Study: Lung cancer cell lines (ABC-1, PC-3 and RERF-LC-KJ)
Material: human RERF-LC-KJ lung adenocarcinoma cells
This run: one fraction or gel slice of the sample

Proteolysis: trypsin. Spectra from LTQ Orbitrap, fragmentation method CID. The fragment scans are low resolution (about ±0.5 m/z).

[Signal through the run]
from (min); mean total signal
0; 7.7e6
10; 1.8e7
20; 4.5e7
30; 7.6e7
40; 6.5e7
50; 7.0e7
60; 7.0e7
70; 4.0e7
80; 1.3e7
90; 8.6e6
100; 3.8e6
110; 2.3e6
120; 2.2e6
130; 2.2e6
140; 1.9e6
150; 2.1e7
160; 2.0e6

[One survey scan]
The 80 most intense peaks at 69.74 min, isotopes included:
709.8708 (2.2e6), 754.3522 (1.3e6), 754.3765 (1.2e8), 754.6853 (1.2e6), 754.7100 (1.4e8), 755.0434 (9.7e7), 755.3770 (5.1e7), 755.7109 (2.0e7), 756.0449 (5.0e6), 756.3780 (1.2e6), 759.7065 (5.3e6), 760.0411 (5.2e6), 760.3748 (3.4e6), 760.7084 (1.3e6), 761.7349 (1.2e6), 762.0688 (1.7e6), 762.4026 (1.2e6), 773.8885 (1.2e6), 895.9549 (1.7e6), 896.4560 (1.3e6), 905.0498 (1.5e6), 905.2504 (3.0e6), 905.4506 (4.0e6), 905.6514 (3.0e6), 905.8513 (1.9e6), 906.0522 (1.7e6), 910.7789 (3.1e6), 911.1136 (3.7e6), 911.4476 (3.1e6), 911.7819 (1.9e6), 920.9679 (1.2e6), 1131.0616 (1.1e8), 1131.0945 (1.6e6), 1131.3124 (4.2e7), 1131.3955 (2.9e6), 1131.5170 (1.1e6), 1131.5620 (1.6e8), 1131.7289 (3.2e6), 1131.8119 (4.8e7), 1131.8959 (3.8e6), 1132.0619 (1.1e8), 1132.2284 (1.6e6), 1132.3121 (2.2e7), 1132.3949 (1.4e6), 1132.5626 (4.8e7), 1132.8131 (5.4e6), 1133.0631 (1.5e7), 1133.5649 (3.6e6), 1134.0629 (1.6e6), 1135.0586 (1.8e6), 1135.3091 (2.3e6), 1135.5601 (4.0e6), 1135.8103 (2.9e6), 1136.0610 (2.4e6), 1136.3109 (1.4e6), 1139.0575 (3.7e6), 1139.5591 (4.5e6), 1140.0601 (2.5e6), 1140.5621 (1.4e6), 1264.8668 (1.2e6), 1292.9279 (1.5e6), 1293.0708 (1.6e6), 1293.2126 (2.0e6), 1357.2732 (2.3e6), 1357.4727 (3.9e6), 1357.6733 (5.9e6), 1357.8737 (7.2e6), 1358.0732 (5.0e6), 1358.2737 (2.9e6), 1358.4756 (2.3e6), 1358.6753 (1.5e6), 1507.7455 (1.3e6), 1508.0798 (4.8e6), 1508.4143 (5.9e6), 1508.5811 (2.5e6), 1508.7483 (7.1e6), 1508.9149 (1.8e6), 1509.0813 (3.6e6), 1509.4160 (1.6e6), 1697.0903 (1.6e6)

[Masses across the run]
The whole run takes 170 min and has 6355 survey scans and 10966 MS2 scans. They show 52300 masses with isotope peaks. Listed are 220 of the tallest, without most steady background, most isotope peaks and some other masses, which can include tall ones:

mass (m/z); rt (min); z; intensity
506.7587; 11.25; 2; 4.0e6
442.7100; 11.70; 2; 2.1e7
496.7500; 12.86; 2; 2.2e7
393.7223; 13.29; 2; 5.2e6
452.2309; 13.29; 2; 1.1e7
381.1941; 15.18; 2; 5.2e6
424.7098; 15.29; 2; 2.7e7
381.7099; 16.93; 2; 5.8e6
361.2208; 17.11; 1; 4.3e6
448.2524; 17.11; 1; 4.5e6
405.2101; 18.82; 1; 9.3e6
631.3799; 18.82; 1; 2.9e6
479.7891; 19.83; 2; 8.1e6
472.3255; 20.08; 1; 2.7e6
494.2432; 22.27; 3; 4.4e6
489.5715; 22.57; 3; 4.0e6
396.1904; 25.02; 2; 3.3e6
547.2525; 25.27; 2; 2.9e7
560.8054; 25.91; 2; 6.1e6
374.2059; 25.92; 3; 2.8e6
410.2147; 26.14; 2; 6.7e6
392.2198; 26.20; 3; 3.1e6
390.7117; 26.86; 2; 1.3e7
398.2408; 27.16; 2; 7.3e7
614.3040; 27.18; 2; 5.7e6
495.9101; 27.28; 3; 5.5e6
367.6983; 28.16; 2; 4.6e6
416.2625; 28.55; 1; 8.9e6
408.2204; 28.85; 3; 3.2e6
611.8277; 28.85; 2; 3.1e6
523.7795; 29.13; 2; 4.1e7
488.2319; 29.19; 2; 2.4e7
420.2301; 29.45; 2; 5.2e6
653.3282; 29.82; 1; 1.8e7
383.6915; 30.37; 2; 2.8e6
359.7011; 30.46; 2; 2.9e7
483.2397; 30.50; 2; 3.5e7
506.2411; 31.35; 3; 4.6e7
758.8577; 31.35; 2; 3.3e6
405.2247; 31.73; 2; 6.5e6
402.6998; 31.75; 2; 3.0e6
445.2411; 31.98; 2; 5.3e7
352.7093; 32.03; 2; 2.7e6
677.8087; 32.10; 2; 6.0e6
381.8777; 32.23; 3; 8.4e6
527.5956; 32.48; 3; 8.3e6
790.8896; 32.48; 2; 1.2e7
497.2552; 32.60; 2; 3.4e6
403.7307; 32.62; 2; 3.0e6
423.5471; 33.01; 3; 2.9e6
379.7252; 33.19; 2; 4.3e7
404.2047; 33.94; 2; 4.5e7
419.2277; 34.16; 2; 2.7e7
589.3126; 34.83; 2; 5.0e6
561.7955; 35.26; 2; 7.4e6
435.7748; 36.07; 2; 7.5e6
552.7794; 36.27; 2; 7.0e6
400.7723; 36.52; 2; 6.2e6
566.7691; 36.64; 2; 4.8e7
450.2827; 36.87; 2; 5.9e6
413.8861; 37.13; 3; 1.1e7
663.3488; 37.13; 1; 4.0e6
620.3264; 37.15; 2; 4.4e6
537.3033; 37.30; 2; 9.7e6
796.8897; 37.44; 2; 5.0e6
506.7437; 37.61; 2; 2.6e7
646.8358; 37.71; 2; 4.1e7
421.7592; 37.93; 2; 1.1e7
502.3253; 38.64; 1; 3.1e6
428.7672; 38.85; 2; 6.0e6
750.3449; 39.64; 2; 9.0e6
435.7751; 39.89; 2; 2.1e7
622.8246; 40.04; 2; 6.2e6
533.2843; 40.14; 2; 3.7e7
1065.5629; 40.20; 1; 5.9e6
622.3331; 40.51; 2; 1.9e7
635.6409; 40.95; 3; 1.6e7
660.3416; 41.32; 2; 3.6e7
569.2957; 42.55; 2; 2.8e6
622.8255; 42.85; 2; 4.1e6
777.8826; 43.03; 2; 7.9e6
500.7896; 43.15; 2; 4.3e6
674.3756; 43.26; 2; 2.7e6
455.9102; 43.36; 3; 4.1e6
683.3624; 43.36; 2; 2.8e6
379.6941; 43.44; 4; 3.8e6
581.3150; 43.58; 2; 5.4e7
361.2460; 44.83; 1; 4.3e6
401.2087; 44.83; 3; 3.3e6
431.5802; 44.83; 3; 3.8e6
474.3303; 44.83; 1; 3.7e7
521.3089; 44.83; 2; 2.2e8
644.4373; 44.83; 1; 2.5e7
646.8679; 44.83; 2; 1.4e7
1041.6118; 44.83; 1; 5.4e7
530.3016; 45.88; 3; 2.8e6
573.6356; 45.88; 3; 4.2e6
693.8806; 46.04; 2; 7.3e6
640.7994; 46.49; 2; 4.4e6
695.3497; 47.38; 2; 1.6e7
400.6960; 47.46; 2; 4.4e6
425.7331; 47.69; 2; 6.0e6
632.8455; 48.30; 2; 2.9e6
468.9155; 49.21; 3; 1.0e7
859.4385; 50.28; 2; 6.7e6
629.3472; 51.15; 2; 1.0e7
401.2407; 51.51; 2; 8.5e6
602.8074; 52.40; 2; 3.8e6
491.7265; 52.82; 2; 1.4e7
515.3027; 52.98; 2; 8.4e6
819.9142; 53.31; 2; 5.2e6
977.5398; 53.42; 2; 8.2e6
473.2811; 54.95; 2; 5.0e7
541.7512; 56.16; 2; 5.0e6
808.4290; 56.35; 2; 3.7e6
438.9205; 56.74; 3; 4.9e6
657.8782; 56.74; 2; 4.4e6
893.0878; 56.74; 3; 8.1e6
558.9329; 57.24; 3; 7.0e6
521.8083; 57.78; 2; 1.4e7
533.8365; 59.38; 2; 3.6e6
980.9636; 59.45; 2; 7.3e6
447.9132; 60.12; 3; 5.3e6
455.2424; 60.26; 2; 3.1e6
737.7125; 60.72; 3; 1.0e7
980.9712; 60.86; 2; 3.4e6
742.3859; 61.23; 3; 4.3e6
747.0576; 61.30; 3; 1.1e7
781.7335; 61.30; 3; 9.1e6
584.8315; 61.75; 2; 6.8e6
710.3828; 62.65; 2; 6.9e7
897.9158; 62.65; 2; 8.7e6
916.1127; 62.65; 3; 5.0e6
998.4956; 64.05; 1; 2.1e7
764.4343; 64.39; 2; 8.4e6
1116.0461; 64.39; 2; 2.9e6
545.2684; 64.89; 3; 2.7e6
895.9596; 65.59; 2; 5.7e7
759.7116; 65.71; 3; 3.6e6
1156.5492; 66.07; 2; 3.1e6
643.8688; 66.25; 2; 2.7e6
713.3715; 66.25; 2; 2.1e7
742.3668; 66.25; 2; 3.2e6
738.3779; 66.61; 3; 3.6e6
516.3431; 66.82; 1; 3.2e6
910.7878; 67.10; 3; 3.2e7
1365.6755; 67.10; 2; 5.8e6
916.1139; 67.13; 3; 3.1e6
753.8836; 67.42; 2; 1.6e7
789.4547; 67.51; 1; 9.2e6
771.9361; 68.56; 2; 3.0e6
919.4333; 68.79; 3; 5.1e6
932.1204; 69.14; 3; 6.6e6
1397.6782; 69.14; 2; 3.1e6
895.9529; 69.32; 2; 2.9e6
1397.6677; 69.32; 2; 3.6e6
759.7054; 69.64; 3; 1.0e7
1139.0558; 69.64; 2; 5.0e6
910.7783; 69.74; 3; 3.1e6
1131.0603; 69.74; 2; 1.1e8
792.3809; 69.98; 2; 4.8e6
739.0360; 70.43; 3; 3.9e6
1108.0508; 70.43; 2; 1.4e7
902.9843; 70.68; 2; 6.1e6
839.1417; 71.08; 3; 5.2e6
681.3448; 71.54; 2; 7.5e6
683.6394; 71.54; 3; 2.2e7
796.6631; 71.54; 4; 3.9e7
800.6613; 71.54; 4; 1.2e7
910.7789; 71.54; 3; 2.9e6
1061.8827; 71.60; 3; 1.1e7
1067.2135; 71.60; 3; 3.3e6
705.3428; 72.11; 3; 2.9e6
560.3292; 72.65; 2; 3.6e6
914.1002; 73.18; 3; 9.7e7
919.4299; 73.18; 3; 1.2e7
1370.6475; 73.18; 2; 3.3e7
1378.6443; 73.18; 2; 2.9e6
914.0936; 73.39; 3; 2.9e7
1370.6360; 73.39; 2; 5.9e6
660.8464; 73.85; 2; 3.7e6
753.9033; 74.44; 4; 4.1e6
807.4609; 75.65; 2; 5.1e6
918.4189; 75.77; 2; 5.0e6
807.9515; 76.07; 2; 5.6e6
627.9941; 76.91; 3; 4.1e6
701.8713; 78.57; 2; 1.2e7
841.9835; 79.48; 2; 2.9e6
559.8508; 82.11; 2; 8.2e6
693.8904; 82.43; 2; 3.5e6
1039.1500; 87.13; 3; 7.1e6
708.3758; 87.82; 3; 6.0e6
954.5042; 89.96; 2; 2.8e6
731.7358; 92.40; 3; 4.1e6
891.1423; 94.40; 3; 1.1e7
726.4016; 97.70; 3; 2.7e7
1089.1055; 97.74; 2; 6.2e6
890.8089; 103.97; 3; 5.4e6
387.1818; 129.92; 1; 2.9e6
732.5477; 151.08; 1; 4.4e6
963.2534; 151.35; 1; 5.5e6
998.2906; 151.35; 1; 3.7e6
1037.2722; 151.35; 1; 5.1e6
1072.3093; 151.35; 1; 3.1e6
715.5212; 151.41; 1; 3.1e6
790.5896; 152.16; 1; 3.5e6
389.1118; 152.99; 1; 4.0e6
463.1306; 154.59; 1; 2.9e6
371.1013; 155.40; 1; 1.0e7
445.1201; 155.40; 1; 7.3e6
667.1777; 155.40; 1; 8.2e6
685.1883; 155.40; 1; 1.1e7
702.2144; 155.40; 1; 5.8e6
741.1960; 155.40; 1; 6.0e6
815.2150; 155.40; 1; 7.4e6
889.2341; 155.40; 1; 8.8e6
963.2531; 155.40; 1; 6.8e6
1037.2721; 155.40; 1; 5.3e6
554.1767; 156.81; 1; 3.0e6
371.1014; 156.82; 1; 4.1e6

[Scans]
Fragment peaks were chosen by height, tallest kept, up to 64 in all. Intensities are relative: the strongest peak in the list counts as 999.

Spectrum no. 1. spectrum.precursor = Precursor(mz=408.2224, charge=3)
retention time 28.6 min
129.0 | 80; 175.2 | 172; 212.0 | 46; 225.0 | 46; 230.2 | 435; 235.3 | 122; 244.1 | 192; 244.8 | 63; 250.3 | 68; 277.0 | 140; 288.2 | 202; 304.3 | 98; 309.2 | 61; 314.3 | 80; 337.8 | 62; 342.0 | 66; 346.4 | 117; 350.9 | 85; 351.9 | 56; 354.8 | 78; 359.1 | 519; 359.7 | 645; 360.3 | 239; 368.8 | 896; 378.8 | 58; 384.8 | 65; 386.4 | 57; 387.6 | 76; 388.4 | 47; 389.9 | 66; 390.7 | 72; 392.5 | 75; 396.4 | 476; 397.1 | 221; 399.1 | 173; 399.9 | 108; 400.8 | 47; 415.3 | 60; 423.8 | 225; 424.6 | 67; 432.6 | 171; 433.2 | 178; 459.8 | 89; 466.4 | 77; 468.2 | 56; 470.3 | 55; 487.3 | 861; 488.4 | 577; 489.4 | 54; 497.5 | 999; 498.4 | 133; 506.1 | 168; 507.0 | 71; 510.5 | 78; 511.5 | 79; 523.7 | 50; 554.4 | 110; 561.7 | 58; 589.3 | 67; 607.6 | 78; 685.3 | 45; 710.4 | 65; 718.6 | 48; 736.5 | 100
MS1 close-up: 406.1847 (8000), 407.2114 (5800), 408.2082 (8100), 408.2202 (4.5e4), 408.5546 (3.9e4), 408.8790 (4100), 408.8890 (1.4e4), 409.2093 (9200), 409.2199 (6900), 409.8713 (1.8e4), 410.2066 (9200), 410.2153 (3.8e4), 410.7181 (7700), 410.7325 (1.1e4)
Sequences that fit:
1) TKFETEQALR (0.99)
Protein: Keratin, type I cytoskeletal 19 (KRT19, P08727) (or a close relative)
Peak annotations:
| m/z | ion |
|---|---|
| 175.2 | y1 |
| 230.2 | b2 |
| 244.1 | y4 2+ |
| 288.2 | y2 |
| 304.3 | b5 2+ |
| 359.1 | y3 or y6 2+ |
| 368.8 | b6 2+ |
| 423.8 | y7 2+ or b7-H2O 2+ |
| 433.2 | b7 2+ |
| 470.3 | y4-NH3 |
| 487.3 | y4 |
| 497.5 | y8 2+ |
| 736.5 | b6 |

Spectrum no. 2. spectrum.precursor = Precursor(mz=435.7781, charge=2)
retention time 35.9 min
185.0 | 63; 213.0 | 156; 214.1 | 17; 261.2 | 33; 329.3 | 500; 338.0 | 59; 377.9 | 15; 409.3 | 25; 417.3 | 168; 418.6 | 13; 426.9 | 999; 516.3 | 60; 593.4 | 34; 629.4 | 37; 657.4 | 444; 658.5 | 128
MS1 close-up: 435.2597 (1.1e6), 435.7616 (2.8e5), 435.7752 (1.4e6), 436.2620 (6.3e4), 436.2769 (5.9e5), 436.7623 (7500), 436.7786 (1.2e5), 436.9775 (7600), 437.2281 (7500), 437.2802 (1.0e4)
Sequences that fit:
1) QLIVGVNK (0.98)
Protein: Elongation factor 1-alpha 1 (EEF1A1, P68104) (or a close relative)
Peak annotations:
| m/z | ion |
|---|---|
| 261.2 | y2 |
| 338.0 | b3-NH3 |
| 417.3 | y4 |
| 426.9 | precursor-H2O 2+ |
| 516.3 | y5 |
| 593.4 | b6-NH3 |
| 629.4 | y6 |

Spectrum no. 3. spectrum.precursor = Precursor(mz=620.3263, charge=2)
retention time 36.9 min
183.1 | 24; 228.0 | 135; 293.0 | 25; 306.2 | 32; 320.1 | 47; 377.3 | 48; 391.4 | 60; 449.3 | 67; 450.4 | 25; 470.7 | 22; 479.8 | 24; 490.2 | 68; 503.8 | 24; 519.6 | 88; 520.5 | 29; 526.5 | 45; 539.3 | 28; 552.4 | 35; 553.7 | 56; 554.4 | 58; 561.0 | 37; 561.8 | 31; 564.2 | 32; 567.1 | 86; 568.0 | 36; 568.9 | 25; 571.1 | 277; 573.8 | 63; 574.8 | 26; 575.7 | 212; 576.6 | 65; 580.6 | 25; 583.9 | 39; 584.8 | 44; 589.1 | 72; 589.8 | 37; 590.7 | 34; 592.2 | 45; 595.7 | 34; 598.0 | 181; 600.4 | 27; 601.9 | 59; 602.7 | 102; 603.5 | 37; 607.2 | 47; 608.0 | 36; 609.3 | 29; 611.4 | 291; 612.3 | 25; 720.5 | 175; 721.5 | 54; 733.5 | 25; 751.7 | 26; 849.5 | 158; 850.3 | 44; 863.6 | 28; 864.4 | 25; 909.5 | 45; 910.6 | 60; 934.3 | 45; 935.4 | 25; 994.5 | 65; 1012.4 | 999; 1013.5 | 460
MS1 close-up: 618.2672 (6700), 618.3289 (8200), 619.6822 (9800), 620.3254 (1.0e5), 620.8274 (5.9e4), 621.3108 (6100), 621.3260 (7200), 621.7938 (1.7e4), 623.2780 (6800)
Sequences that fit:
1) VKYETELAMR (0.99)
Protein: Keratin, type I cytoskeletal 18 (KRT18, P05783) (or a close relative)
Peak annotations:
| m/z | ion |
|---|---|
| 228.0 | b2 |
| 306.2 | y2 |
| 377.3 | y3 |
| 391.4 | b3 |
| 490.2 | y4 |
| 571.1 | y9 2+ |
| 611.4 | precursor-H2O 2+ |
| 720.5 | y6 |
| 721.5 | y6 isotope |
| 849.5 | y7 |
| 850.3 | y7 isotope |
| 863.6 | b7 |
| 994.5 | y8-H2O |
| 1012.4 | y8 |
| 1013.5 | y8 isotope |

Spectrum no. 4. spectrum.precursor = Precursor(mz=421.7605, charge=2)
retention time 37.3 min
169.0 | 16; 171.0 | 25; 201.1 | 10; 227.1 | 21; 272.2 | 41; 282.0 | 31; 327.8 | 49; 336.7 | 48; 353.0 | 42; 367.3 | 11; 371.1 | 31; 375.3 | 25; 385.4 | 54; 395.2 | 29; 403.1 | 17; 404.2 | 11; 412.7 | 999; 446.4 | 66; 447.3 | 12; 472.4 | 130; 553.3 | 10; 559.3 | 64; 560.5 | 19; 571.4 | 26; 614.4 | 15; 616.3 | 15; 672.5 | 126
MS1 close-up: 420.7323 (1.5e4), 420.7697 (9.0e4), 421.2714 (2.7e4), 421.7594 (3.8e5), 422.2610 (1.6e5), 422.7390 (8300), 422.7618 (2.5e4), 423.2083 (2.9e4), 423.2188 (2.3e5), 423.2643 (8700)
Sequences that fit:
1) VATVSLPR (0.99)
Protein: Trypsin (P00761, Sus scrofa), a common contaminant
Peak annotations:
| m/z | ion |
|---|---|
| 171.0 | b2 |
| 327.8 | y6-H2O 2+ |
| 336.7 | y6 2+ |
| 371.1 | b4 |
| 385.4 | y3 |
| 412.7 | precursor-H2O 2+ |
| 472.4 | y4 |
| 672.5 | y6 |

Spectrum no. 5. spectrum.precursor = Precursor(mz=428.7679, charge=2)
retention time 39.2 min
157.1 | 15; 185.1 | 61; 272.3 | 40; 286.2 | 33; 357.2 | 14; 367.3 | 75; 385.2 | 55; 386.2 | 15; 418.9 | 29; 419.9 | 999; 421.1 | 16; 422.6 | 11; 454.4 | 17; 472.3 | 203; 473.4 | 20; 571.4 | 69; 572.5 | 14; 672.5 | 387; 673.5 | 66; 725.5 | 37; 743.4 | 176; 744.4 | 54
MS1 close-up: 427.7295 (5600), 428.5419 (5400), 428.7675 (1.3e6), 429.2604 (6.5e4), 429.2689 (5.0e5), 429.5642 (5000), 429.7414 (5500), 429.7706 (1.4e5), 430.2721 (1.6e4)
Sequences that fit:
1) VTIASLPR (0.70)
Protein: Inositol 1,4,5-triphosphate receptor associated 2 (IRAG2, Q12912), if the peptide is right
Peak annotations:
| m/z | ion |
|---|---|
| 286.2 | a3 |
| 419.9 | precursor-H2O 2+ |
| 472.3 | y4 or b5 |

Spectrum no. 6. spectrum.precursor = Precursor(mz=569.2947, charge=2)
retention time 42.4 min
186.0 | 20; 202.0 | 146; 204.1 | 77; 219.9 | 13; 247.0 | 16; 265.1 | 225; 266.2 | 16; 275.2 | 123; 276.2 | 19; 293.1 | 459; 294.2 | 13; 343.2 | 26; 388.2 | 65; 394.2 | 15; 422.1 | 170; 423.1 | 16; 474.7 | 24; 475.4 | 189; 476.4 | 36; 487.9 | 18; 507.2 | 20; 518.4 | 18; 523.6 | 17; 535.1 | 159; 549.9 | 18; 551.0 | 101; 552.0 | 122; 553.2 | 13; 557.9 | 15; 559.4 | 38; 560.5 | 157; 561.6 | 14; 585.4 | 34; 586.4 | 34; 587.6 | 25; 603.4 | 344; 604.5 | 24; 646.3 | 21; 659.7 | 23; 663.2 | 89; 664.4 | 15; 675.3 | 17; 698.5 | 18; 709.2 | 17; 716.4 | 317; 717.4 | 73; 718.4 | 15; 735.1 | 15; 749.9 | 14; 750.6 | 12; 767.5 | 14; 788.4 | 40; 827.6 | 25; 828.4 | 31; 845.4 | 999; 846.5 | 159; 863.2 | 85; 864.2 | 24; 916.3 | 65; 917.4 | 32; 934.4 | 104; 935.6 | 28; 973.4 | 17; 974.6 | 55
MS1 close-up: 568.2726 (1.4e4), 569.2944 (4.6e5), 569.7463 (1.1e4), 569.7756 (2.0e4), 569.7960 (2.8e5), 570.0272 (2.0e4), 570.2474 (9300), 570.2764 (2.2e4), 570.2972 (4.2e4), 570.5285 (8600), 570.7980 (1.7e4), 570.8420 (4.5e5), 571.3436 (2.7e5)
Sequences that fit:
1) YEELQSLAGK (0.99)
Protein: Keratin, type II cytoskeletal 8 (KRT8, P05787) (or a close relative)
Peak annotations:
| m/z | ion |
|---|---|
| 204.1 | y2 |
| 265.1 | a2 |
| 275.2 | y3 |
| 293.1 | b2 |
| 388.2 | y4 |
| 422.1 | b3 |
| 423.1 | b3 isotope |
| 475.4 | y5 |
| 476.4 | y5 isotope |
| 507.2 | a4 |
| 535.1 | b4 |
| 560.5 | precursor-H2O 2+ |
| 585.4 | y6-H2O |
| 603.4 | y6 |
| 604.5 | y6 isotope |
| 646.3 | b5-NH3 |
| 663.2 | b5 |
| 664.4 | b5 isotope |
| 716.4 | y7 |
| 717.4 | y7 isotope |
| 827.6 | y8-H2O |
| 828.4 | y8-NH3 |
| 845.4 | y8 |
| 846.5 | y8 isotope |
| 916.3 | b8-H2O |
| 934.4 | b8 |
| 935.6 | b8 isotope |
| 974.6 | y9 |

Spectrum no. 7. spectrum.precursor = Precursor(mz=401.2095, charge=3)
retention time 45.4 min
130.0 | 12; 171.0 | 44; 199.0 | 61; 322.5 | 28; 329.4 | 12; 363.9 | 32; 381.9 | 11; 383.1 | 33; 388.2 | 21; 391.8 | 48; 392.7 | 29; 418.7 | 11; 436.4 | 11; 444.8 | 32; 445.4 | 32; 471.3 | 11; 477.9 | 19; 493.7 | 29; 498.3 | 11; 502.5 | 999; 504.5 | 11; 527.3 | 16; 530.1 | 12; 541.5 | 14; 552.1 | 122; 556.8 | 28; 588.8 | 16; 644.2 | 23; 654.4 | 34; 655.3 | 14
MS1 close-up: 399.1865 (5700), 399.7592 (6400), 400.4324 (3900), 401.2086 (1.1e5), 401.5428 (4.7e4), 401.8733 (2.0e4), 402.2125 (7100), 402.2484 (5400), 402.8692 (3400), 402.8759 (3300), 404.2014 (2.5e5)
Sequences that fit:
1) VVDLMAHMASK (0.99)
Protein: Glyceraldehyde-3-phosphate dehydrogenase (GAPDH, P04406)
Peak annotations:
| m/z | ion |
|---|---|
| 199.0 | b2 |
| 388.2 | y7 2+ |
| 444.8 | y8 2+ |
| 502.5 | y9 2+ |
| 552.1 | y10 2+ |
| 644.2 | y6 |

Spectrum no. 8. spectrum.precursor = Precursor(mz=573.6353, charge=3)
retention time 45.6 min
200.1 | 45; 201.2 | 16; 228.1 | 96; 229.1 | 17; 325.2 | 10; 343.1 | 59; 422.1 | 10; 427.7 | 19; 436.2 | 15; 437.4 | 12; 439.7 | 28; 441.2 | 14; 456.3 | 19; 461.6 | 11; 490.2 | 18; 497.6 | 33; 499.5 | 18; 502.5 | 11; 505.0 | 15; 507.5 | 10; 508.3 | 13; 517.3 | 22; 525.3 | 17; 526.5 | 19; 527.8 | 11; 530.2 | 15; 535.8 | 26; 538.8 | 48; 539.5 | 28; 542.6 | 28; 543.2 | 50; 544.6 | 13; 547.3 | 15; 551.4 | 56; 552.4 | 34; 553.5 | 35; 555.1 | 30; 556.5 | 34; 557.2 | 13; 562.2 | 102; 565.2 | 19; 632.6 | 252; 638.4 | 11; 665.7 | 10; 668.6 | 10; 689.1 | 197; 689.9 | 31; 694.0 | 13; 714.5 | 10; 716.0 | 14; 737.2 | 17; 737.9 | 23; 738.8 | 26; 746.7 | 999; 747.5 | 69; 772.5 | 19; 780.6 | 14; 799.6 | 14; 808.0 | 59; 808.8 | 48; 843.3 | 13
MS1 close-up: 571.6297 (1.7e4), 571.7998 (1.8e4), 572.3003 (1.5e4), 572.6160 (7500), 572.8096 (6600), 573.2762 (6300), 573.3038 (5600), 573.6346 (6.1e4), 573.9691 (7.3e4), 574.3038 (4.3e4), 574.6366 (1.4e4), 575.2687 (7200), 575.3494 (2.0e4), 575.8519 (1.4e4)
Sequences that fit:
1) NLDIERPTYTNLNR (0.99)
Protein: Tubulin alpha-1A chain (TUBA1A, Q71U36) (or a close relative)
Peak annotations:
| m/z | ion |
|---|---|
| 200.1 | a2 |
| 228.1 | b2 |
| 343.1 | b3 |
| 535.8 | y13 3+ |
| 632.6 | y10 2+ |
| 689.1 | y11 2+ |
| 746.7 | y12 2+ |

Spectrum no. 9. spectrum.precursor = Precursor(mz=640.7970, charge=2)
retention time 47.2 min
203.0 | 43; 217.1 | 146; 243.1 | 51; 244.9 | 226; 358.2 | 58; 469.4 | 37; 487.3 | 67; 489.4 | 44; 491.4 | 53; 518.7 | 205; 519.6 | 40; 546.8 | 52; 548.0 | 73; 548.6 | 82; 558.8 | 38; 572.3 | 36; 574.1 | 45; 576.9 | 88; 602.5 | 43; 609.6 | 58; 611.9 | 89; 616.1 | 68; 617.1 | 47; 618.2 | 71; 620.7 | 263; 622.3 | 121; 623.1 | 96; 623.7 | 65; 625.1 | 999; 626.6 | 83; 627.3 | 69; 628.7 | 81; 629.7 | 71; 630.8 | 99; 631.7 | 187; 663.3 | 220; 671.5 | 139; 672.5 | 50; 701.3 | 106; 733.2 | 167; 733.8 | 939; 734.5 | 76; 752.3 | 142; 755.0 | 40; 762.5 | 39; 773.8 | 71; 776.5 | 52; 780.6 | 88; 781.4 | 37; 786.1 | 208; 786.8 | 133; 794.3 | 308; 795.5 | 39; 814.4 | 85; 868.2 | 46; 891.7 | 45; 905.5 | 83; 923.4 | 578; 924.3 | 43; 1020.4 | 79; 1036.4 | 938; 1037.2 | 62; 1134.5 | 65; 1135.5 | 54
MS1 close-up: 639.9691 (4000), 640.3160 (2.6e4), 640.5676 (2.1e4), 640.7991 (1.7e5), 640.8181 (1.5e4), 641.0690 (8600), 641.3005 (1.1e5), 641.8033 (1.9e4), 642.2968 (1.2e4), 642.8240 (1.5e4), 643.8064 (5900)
Sequences that fit:
1) LMIEMDGTENK (0.99)
Protein: Alpha-enolase (ENO1, P06733)
Peak annotations:
| m/z | ion |
|---|---|
| 217.1 | a2 |
| 243.1 | y2-H2O |
| 244.9 | b2 |
| 358.2 | b3 |
| 469.4 | b4-H2O |
| 487.3 | b4 |
| 491.4 | y4 |
| 518.7 | y9 2+ |
| 618.2 | b5 |
| 631.7 | precursor-H2O 2+ |
| 663.3 | y6 |
| 733.2 | b6 |
| 776.5 | y7-H2O |
| 794.3 | y7 |
| 923.4 | y8 |
| 924.3 | y8 isotope |
| 1020.4 | b9 |
| 1036.4 | y9 |
| 1037.2 | y9 isotope |
| 1134.5 | b10 |
| 1135.5 | b10 isotope |

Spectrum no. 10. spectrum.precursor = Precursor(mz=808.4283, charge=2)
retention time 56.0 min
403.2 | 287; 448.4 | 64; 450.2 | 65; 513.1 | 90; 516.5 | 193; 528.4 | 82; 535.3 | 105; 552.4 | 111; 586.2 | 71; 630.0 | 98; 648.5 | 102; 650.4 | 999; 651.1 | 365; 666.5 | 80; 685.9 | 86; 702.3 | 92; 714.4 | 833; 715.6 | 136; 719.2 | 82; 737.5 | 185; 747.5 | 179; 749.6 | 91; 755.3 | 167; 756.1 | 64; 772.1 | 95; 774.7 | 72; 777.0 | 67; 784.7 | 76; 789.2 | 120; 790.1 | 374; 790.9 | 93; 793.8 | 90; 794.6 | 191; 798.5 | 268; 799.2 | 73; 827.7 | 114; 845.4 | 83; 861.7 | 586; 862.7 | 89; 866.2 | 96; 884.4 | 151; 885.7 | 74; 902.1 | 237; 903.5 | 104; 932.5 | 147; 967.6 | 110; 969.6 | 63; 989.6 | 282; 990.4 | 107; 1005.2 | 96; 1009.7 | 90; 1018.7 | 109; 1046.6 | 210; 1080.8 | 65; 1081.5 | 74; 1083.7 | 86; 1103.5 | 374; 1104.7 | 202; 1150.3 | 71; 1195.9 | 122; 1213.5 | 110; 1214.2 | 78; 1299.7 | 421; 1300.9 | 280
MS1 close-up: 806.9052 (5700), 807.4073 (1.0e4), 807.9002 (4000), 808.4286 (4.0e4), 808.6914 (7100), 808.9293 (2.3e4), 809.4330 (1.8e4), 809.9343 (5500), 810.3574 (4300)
Sequences that fit:
1) GSTAPVGGGAFPTIVER (0.99)
Protein: Protein disulfide-isomerase A6 (PDIA6, Q15084)
Peak annotations:
| m/z | ion |
|---|---|
| 403.2 | y3 |
| 513.1 | b6 |
| 516.5 | y4 |
| 552.4 | b7-H2O or y11 2+ |
| 650.4 | y13 2+ |
| 666.5 | b9-H2O |
| 685.9 | y14 2+ |
| 714.4 | y6 |
| 715.6 | y6 isotope |
| 737.5 | b10-H2O |
| 755.3 | b10 |
| 756.1 | b10 isotope |
| 861.7 | y7 |
| 862.7 | y7 isotope |
| 884.4 | b11-H2O |
| 932.5 | y8 |
| 989.6 | y9 |
| 990.4 | y9 isotope |
| 1046.6 | y10 |
| 1103.5 | y11 |
| 1104.7 | y11 isotope |
| 1213.5 | b14 |
| 1299.7 | y13 |

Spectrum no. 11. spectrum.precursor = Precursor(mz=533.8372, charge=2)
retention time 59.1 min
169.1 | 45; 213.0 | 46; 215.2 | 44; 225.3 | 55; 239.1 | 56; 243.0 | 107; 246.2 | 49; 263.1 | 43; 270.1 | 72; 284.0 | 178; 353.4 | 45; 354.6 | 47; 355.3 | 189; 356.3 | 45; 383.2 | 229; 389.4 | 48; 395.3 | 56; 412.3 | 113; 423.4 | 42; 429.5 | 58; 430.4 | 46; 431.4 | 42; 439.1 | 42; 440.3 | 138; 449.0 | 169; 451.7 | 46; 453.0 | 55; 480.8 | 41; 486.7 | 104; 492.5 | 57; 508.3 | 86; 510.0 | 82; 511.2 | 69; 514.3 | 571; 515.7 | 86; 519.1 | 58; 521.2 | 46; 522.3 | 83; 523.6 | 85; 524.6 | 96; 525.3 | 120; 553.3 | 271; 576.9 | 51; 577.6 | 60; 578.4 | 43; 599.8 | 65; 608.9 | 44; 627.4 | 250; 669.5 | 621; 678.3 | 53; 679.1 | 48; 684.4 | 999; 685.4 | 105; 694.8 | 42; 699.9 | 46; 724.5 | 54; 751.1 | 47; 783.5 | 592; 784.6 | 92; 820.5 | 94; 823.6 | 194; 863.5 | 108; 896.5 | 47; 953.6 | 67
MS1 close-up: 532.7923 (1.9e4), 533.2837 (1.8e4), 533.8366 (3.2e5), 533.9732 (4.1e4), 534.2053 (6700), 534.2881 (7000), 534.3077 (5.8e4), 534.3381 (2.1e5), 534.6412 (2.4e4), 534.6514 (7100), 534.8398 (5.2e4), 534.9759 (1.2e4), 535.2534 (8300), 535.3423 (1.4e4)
Sequences that fit:
1) IGIVGLPNVGK (0.99)
Protein: Obg-like ATPase 1 (OLA1, Q9NTK5)
Peak annotations:
| m/z | ion |
|---|---|
| 355.3 | a4 |
| 383.2 | b4 |
| 412.3 | a5 |
| 440.3 | b5 |
| 449.0 | y9 2+ |
| 514.3 | y5 |
| 524.6 | precursor-H2O 2+ |
| 553.3 | b6 |
| 627.4 | y6 |
| 684.4 | y7 |
| 685.4 | y7 isotope |
| 783.5 | y8 |
| 784.6 | y8 isotope |
| 863.5 | b9 |
| 896.5 | y9 |
| 953.6 | y10 |

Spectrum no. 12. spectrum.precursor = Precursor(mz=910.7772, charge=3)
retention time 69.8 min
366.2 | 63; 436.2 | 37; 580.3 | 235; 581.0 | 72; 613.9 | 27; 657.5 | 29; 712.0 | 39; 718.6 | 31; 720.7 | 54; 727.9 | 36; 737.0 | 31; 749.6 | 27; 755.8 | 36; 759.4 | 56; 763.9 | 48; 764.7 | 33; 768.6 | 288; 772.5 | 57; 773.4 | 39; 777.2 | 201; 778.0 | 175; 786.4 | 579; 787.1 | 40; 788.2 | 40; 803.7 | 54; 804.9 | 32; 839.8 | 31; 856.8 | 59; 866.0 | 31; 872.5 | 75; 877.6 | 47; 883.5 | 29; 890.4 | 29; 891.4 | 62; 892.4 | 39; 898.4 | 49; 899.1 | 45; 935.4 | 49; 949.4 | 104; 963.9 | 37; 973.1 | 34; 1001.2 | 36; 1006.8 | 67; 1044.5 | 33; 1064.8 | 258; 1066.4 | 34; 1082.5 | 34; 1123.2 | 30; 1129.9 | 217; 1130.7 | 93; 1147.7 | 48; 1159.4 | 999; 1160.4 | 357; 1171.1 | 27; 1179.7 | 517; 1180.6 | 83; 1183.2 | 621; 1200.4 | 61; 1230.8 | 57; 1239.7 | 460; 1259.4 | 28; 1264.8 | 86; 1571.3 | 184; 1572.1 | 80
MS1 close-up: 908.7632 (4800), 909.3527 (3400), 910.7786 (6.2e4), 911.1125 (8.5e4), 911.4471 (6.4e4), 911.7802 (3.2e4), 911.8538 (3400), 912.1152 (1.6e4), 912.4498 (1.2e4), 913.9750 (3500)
Sequences that fit:
1) TTGIVMDSGDGVTHTVPIYEGYALPH (0.99)
Protein: Actin, cytoplasmic 2 (ACTG1, P63261) (or a close relative)
Peak annotations:
| m/z | ion |
|---|---|
| 366.2 | y3 |
| 580.3 | y10 2+ |
| 657.5 | y6 |
| 737.0 | b15 2+ |
| 786.4 | y7 or b16 2+ |
| 877.6 | y16 2+ |
| 891.4 | b18 2+ |
| 949.4 | y8 |
| 973.1 | b19 2+ |
| 1044.5 | y9-H2O |
| 1064.8 | y20 2+ |
| 1129.9 | y21 2+ |
| 1147.7 | b22 2+ |
| 1159.4 | y10 |
| 1160.4 | y10 isotope |
| 1179.7 | y22 2+ |
| 1183.2 | b23 2+ |
| 1239.7 | b24 2+ |
| 1264.8 | y24 2+ |

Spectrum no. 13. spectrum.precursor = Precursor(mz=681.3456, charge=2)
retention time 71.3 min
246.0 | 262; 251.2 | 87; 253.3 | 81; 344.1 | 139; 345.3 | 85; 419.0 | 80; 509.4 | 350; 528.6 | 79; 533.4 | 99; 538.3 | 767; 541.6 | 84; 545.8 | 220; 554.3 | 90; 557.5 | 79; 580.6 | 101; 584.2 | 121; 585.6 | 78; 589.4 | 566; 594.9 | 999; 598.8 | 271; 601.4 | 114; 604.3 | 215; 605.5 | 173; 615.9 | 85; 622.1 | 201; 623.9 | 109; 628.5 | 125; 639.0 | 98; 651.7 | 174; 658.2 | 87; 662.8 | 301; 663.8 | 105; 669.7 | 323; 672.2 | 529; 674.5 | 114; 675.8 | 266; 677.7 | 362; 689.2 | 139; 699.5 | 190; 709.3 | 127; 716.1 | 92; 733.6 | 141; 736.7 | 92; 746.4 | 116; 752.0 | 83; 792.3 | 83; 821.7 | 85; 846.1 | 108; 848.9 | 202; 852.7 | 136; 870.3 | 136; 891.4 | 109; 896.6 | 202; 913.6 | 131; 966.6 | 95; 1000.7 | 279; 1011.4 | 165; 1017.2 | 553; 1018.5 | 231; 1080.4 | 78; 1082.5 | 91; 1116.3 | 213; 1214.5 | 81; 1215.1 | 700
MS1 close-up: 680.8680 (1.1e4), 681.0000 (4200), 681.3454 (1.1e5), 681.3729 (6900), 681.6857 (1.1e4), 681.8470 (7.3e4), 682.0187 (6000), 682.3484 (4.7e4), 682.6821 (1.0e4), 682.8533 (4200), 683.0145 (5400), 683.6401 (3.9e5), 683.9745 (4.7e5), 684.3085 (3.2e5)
Sequences that fit:
1) [Acetyl]-MLGPEGGEGFVVK (0.99)
Protein: Heterogeneous nuclear ribonucleoprotein F (HNRNPF, P52597)
Peak annotations:
| m/z | ion |
|---|---|
| 246.0 | y2 |
| 344.1 | b3 |
| 509.4 | y10 2+ |
| 538.3 | y11 2+ |
| 585.6 | y12-H2O 2+ |
| 594.9 | y12 2+ |
| 672.2 | precursor-H2O 2+ |
| 792.3 | y8 |
| 870.3 | b9 |
| 1017.2 | b10 |
| 1018.5 | y10 |
| 1116.3 | b11 |

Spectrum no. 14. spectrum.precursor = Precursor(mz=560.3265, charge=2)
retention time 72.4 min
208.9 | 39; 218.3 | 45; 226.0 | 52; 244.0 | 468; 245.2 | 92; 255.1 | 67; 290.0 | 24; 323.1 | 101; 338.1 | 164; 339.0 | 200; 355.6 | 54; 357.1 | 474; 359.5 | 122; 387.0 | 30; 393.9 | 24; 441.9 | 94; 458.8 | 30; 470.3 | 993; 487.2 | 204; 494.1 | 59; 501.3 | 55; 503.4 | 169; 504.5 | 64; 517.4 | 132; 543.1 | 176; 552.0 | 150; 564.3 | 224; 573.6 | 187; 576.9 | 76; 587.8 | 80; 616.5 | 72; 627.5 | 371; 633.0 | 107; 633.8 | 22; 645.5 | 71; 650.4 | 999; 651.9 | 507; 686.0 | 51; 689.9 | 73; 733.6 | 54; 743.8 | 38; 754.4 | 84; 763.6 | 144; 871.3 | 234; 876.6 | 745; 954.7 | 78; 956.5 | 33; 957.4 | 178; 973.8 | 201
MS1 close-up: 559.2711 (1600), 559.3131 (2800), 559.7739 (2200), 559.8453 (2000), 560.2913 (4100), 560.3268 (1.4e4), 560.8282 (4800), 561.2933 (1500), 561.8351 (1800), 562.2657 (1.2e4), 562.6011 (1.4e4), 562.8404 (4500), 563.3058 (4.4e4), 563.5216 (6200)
Sequences that fit:
1) DQLIYNLLK (0.98)
Protein: L-lactate dehydrogenase A chain (LDHA, P00338)
Peak annotations:
| m/z | ion |
|---|---|
| 226.0 | b2-H2O |
| 244.0 | b2 |
| 339.0 | b3-H2O |
| 357.1 | b3 |
| 470.3 | b4 |
| 487.2 | y4 |
| 650.4 | y5 |
| 763.6 | y6 |
| 876.6 | y7 |
| 956.5 | b8-NH3 |
| 973.8 | b8 |

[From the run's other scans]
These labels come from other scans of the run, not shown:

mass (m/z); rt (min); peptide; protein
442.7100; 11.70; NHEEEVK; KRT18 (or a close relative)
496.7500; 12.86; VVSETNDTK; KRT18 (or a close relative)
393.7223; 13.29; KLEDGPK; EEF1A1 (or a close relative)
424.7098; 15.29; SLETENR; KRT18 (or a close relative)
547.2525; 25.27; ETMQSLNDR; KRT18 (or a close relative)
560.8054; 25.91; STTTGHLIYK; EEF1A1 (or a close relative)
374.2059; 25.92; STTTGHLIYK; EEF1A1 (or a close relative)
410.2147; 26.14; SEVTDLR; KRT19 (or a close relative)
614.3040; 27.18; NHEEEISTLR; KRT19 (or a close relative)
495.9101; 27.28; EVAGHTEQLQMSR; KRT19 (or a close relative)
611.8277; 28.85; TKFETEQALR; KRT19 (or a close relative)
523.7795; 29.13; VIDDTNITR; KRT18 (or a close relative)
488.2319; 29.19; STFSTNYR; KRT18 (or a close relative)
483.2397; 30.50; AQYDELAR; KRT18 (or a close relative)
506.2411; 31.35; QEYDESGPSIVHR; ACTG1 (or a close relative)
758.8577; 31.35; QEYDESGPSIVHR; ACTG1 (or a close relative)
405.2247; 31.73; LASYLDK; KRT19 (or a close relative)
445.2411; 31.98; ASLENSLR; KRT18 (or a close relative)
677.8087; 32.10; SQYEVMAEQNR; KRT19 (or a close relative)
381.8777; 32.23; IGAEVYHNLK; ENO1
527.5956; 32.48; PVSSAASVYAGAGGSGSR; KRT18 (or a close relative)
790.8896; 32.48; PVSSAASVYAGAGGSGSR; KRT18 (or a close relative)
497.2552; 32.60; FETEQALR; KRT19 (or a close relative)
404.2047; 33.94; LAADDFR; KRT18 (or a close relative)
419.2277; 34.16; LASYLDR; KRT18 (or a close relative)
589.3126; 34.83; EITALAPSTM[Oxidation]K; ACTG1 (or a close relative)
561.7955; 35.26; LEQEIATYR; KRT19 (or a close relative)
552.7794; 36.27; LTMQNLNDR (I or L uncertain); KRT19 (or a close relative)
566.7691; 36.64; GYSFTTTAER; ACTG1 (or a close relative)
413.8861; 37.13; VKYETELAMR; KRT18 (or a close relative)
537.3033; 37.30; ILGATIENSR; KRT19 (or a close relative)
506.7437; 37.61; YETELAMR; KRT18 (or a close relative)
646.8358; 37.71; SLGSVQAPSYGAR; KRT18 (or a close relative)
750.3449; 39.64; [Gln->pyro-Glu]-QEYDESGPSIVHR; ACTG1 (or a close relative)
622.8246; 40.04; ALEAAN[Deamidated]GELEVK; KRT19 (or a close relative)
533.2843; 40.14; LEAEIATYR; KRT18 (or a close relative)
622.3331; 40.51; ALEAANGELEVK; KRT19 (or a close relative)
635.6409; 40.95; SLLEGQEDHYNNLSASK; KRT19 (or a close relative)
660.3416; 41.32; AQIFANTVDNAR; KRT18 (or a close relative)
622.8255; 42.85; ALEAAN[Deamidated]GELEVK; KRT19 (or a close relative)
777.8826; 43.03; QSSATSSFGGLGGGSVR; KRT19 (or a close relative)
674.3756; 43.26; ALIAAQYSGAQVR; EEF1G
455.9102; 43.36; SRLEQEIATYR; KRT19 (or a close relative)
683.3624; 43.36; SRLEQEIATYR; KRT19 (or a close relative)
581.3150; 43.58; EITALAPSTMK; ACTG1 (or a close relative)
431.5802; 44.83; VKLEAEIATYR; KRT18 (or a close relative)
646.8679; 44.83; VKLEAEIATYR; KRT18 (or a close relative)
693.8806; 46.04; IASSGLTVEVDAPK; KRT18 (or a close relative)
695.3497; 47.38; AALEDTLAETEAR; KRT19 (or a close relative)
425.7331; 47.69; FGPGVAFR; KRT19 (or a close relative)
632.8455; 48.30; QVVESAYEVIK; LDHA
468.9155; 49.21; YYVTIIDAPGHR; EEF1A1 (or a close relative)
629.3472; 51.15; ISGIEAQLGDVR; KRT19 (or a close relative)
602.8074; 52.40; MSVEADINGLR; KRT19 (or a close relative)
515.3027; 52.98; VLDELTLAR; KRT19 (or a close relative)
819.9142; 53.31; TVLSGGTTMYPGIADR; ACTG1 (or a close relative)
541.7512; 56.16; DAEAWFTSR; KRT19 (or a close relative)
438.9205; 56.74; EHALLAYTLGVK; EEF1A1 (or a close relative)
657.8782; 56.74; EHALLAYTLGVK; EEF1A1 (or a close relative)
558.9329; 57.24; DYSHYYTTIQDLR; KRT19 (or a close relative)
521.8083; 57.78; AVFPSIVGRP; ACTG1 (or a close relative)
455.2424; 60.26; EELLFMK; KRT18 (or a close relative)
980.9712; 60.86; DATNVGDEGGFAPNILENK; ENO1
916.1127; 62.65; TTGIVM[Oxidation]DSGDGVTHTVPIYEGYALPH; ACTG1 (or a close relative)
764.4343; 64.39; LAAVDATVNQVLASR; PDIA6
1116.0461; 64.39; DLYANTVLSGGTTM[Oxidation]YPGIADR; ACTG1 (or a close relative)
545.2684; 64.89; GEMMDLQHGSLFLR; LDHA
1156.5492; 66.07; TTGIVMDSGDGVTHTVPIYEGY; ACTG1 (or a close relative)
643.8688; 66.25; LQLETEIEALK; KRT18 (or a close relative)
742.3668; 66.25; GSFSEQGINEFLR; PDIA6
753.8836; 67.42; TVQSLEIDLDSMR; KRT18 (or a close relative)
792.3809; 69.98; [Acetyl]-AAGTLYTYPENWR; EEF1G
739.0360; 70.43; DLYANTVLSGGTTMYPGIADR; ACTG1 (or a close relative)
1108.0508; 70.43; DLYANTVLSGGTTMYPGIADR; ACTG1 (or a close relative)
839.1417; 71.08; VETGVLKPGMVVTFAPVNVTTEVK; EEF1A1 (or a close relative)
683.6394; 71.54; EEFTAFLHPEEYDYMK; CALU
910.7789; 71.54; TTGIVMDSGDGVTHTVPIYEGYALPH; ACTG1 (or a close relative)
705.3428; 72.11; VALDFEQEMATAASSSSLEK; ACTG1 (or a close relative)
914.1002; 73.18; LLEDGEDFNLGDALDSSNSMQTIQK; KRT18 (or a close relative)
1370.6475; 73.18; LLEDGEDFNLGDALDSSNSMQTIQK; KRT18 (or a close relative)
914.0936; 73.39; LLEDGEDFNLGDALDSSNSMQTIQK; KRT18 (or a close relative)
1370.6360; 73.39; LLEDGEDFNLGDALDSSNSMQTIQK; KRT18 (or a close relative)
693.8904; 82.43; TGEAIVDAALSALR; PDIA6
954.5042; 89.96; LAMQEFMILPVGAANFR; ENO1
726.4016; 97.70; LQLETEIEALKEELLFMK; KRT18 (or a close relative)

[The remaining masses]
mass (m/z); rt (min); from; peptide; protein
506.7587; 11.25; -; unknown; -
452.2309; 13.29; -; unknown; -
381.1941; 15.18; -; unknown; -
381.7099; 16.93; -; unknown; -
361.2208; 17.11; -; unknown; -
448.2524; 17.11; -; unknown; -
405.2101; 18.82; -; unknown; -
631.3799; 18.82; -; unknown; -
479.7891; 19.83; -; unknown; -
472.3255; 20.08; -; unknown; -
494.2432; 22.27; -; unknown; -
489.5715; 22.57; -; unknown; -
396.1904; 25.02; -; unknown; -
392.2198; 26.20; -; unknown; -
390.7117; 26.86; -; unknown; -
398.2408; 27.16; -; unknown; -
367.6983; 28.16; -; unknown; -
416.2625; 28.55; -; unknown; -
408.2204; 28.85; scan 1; TKFETEQALR; KRT19 (or a close relative)
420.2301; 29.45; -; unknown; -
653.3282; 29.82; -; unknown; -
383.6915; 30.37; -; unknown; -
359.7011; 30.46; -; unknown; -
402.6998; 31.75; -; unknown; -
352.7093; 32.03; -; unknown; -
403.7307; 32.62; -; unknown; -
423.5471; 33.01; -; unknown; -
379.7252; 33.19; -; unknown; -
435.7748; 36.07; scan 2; QLIVGVNK; EEF1A1 (or a close relative)
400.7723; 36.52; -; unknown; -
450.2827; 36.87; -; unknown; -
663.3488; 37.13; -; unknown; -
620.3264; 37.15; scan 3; VKYETELAMR; KRT18 (or a close relative)
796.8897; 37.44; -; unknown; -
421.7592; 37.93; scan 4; VATVSLPR; Trypsin (P00761) of Sus scrofa, a contaminant
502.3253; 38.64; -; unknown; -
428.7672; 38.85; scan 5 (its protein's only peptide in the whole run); VTIASLPR (uncertain); IRAG2, if the peptide is right (rests on one peptide)
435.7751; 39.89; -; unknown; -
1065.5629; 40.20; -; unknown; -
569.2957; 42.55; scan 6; YEELQSLAGK; KRT8 (or a close relative)
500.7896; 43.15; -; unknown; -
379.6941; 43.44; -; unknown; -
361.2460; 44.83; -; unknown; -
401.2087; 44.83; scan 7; VVDLMAHMASK; GAPDH
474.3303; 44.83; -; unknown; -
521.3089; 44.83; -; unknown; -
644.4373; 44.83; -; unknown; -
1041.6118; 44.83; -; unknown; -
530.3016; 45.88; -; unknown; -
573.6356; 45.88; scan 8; NLDIERPTYTNLNR; TUBA1A (or a close relative)
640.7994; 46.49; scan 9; LMIEMDGTENK; ENO1
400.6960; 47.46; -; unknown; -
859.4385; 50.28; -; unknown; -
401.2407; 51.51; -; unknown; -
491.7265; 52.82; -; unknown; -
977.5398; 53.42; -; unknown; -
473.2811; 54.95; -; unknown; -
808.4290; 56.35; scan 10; GSTAPVGGGAFPTIVER; PDIA6
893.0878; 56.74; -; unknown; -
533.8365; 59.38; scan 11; IGIVGLPNVGK; OLA1
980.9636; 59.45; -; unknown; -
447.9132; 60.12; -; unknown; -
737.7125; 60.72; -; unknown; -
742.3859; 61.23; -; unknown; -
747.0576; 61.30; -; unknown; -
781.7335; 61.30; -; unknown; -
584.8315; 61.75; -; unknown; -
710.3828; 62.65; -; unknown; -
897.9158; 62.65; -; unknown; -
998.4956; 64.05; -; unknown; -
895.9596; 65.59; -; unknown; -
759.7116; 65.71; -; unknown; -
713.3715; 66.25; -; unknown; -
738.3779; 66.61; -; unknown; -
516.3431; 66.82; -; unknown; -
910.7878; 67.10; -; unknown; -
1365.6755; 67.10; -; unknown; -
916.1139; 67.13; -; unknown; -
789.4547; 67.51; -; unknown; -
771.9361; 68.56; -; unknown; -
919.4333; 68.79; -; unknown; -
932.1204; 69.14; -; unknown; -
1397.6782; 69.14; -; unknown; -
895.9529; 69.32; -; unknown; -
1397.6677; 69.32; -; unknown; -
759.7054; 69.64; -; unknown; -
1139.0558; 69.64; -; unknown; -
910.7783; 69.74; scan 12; TTGIVMDSGDGVTHTVPIYEGYALPH; ACTG1 (or a close relative)
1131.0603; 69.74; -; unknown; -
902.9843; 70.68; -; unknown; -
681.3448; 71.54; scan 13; [Acetyl]-MLGPEGGEGFVVK; HNRNPF
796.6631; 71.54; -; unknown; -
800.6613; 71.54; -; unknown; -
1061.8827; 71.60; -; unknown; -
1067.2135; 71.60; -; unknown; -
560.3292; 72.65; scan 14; DQLIYNLLK; LDHA
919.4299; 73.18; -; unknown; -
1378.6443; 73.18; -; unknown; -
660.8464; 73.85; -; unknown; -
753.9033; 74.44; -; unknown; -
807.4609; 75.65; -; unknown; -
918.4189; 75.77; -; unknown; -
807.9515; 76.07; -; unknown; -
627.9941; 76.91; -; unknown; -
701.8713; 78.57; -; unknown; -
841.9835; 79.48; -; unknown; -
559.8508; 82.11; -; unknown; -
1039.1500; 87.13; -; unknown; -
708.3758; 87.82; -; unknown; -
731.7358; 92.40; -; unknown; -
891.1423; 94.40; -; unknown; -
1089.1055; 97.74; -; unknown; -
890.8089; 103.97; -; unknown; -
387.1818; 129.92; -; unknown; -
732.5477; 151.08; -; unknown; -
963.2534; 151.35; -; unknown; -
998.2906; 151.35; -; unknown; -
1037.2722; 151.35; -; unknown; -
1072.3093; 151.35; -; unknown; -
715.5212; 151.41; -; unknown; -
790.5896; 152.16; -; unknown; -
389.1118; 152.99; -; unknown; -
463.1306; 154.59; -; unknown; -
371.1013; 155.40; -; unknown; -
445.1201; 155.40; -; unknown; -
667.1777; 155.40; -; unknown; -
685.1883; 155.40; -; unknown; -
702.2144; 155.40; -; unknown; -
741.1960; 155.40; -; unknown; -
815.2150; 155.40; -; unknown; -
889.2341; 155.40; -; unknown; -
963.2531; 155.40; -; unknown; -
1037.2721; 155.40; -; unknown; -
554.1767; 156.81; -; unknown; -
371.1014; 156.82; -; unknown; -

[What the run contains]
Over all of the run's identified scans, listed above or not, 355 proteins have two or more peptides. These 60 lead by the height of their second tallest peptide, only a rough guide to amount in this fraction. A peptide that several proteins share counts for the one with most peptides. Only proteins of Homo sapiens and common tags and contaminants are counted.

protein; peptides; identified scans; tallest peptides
Keratin, type I cytoskeletal 18 (KRT18, P05783); 46; 523; 1.2e8 9.7e7 5.6e7
Actin, cytoplasmic 2 (ACTG1, P63261) (or a close relative); 36; 479; 1.1e8 8.1e7 6.4e7
Keratin, type I cytoskeletal 19 (KRT19, P08727); 39; 130; 1.9e7 1.6e7 1.6e7
Elongation factor 1-alpha 1 (EEF1A1, P68104) (or a close relative); 24; 66; 3.7e7 1.3e7 1.0e7
Alpha-enolase (ENO1, P06733); 23; 62; 8.4e6 5.4e6 4.4e6
Protein disulfide-isomerase A6 (PDIA6, Q15084); 14; 27; 8.4e6 3.7e6 3.5e6
Glyceraldehyde-3-phosphate dehydrogenase (GAPDH, P04406); 14; 39; 1.7e7 3.3e6 2.5e6
L-lactate dehydrogenase A chain (LDHA, P00338); 15; 23; 3.6e6 2.9e6 2.7e6
Elongation factor 1-gamma (EEF1G, P26641); 18; 30; 4.8e6 2.7e6 2.2e6
Keratin, type II cytoskeletal 8 (KRT8, P05787); 26; 58; 2.8e6 2.4e6 1.7e6
Calumenin (CALU, O43852); 22; 32; 2.2e7 2.4e6 2.0e6
Tubulin alpha-1A chain (TUBA1A, Q71U36) (or a close relative); 14; 20; 4.2e6 2.1e6 1.5e6
Fructose-bisphosphate aldolase A (ALDOA, P04075); 10; 15; 2.0e6 2.0e6 1.2e6
Annexin A2 (ANXA2, P07355); 15; 19; 2.3e6 1.9e6 1.3e6
Elongation factor Tu, mitochondrial (TUFM, P49411); 14; 17; 2.3e6 1.7e6 1.3e6
Protein SET (SET, Q01105); 8; 8; 1.8e6 1.6e6 4.8e5
Thioredoxin domain-containing protein 5 (TXNDC5, Q8NBS9); 14; 18; 1.5e6 1.4e6 9.9e5
Perilipin-3 (PLIN3, O60664); 12; 18; 1.9e6 1.4e6 7.1e5
Fumarate hydratase, mitochondrial (FH, P07954); 16; 23; 1.8e6 1.3e6 8.8e5
Obg-like ATPase 1 (OLA1, Q9NTK5); 15; 18; 3.6e6 1.3e6 8.9e5
Isocitrate dehydrogenase [NADP], mitochondrial (IDH2, P48735); 10; 13; 1.5e6 1.3e6 4.1e5
Small ribosomal subunit protein uS2 (RPSA, P08865); 12; 15; 1.5e6 1.2e6 1.0e6
Eukaryotic initiation factor 4A-I (EIF4A1, P60842); 14; 18; 1.2e6 1.1e6 1.0e6
Hsc70-interacting protein (ST13, P50502); 10; 11; 1.3e6 1.1e6 5.6e5
Trypsin (P00761, Sus scrofa), a common contaminant; 4; 11; 1.1e7 1.1e6 3.1e5
Cytochrome b-c1 complex subunit 2, mitochondrial (UQCRC2, P22695); 13; 21; 1.8e6 1.0e6 9.7e5
Phosphoglycerate kinase 1 (PGK1, P00558); 12; 16; 1.3e6 1.0e6 7.5e5
Keratin, type II cytoskeletal 7 (KRT7, P08729); 20; 26; 1.9e6 9.6e5 9.1e5
Glutamine synthetase (GLUL, P15104); 9; 12; 1.1e6 9.5e5 5.6e5
Farnesyl pyrophosphate synthase (FDPS, P14324); 9; 11; 2.5e6 9.5e5 5.9e5
Tubulin beta chain (TUBB, P07437); 15; 19; 9.9e5 9.4e5 8.4e5
Adenosylhomocysteinase (AHCY, P23526); 15; 17; 1.3e6 9.0e5 8.6e5
Medium-chain specific acyl-CoA dehydrogenase, mitochondrial (ACADM, P11310); 15; 17; 1.2e6 8.6e5 8.3e5
26S proteasome non-ATPase regulatory subunit 11 (PSMD11, O00231); 15; 16; 1.5e6 8.6e5 5.2e5
Proliferation-associated protein 2G4 (PA2G4, Q9UQ80); 15; 20; 1.4e6 8.5e5 8.4e5
6-phosphogluconate dehydrogenase, decarboxylating (PGD, P52209); 11; 14; 1.2e6 8.5e5 6.8e5
Heterogeneous nuclear ribonucleoprotein F (HNRNPF, P52597); 10; 16; 7.5e6 8.1e5 6.5e5
Sulfide:quinone oxidoreductase, mitochondrial (SQOR, Q9Y6N5); 12; 14; 9.0e5 7.7e5 6.7e5
Endoplasmic reticulum resident protein 44 (ERP44, Q9BS26); 8; 8; 1.3e6 7.7e5 6.1e5
ATP synthase F(1) complex subunit beta, mitochondrial (ATP5F1B, P06576); 16; 18; 9.7e5 7.5e5 7.0e5
Ribonuclease inhibitor (RNH1, P13489); 4; 4; 9.3e5 7.4e5 4.1e5
Ornithine aminotransferase, mitochondrial (OAT, P04181); 8; 8; 7.7e5 7.3e5 3.9e5
N-acetylneuraminate-9-phosphate synthase (NANS, Q9NR45); 7; 9; 1.4e6 6.8e5 5.7e5
eIF5-mimic protein 2 (BZW1, Q7L1Q6); 13; 18; 1.6e6 6.7e5 6.4e5
Large ribosomal subunit protein uL4 (RPL4, P36578); 8; 8; 1.4e6 6.5e5 4.4e5
Annexin A1 (ANXA1, P04083); 10; 11; 1.1e6 6.0e5 5.1e5
Protein NDRG1 (NDRG1, Q92597); 7; 11; 7.1e5 5.6e5 2.5e5
RNA-binding motif protein, X chromosome (RBMX, P38159); 16; 19; 1.1e6 5.5e5 4.7e5
Rab GDP dissociation inhibitor beta (GDI2, P50395); 17; 18; 2.0e6 5.5e5 4.9e5
Heterogeneous nuclear ribonucleoprotein D0 (HNRNPD, Q14103); 7; 7; 1.5e6 5.4e5 3.6e5
Heterogeneous nuclear ribonucleoproteins C1/C2 (HNRNPC, P07910); 13; 16; 6.2e5 5.2e5 4.9e5
Malate dehydrogenase, mitochondrial (MDH2, P40926); 8; 8; 5.2e5 5.1e5 2.3e5
S-adenosylmethionine synthase isoform type-2 (MAT2A, P31153); 7; 7; 5.3e5 4.9e5 2.7e5
Annexin A7 (ANXA7, P20073); 8; 10; 4.9e5 4.8e5 3.6e5
Leukocyte elastase inhibitor (SERPINB1, P30740); 11; 11; 1.1e6 4.7e5 2.9e5
Serum paraoxonase/arylesterase 2 (PON2, Q15165); 4; 7; 1.3e6 4.6e5 1.1e5
Tumor-associated calcium signal transducer 2 (TACSTD2, P09758); 4; 7; 8.3e5 4.4e5 2.2e5
26S proteasome regulatory subunit 6B (PSMC4, P43686); 11; 13; 6.1e5 4.3e5 3.0e5
Cytochrome b-c1 complex subunit 1, mitochondrial (UQCRC1, P31930); 11; 15; 4.5e5 4.2e5 2.9e5
26S proteasome regulatory subunit 8 (PSMC5, P62195); 11; 12; 9.3e5 4.2e5 3.5e5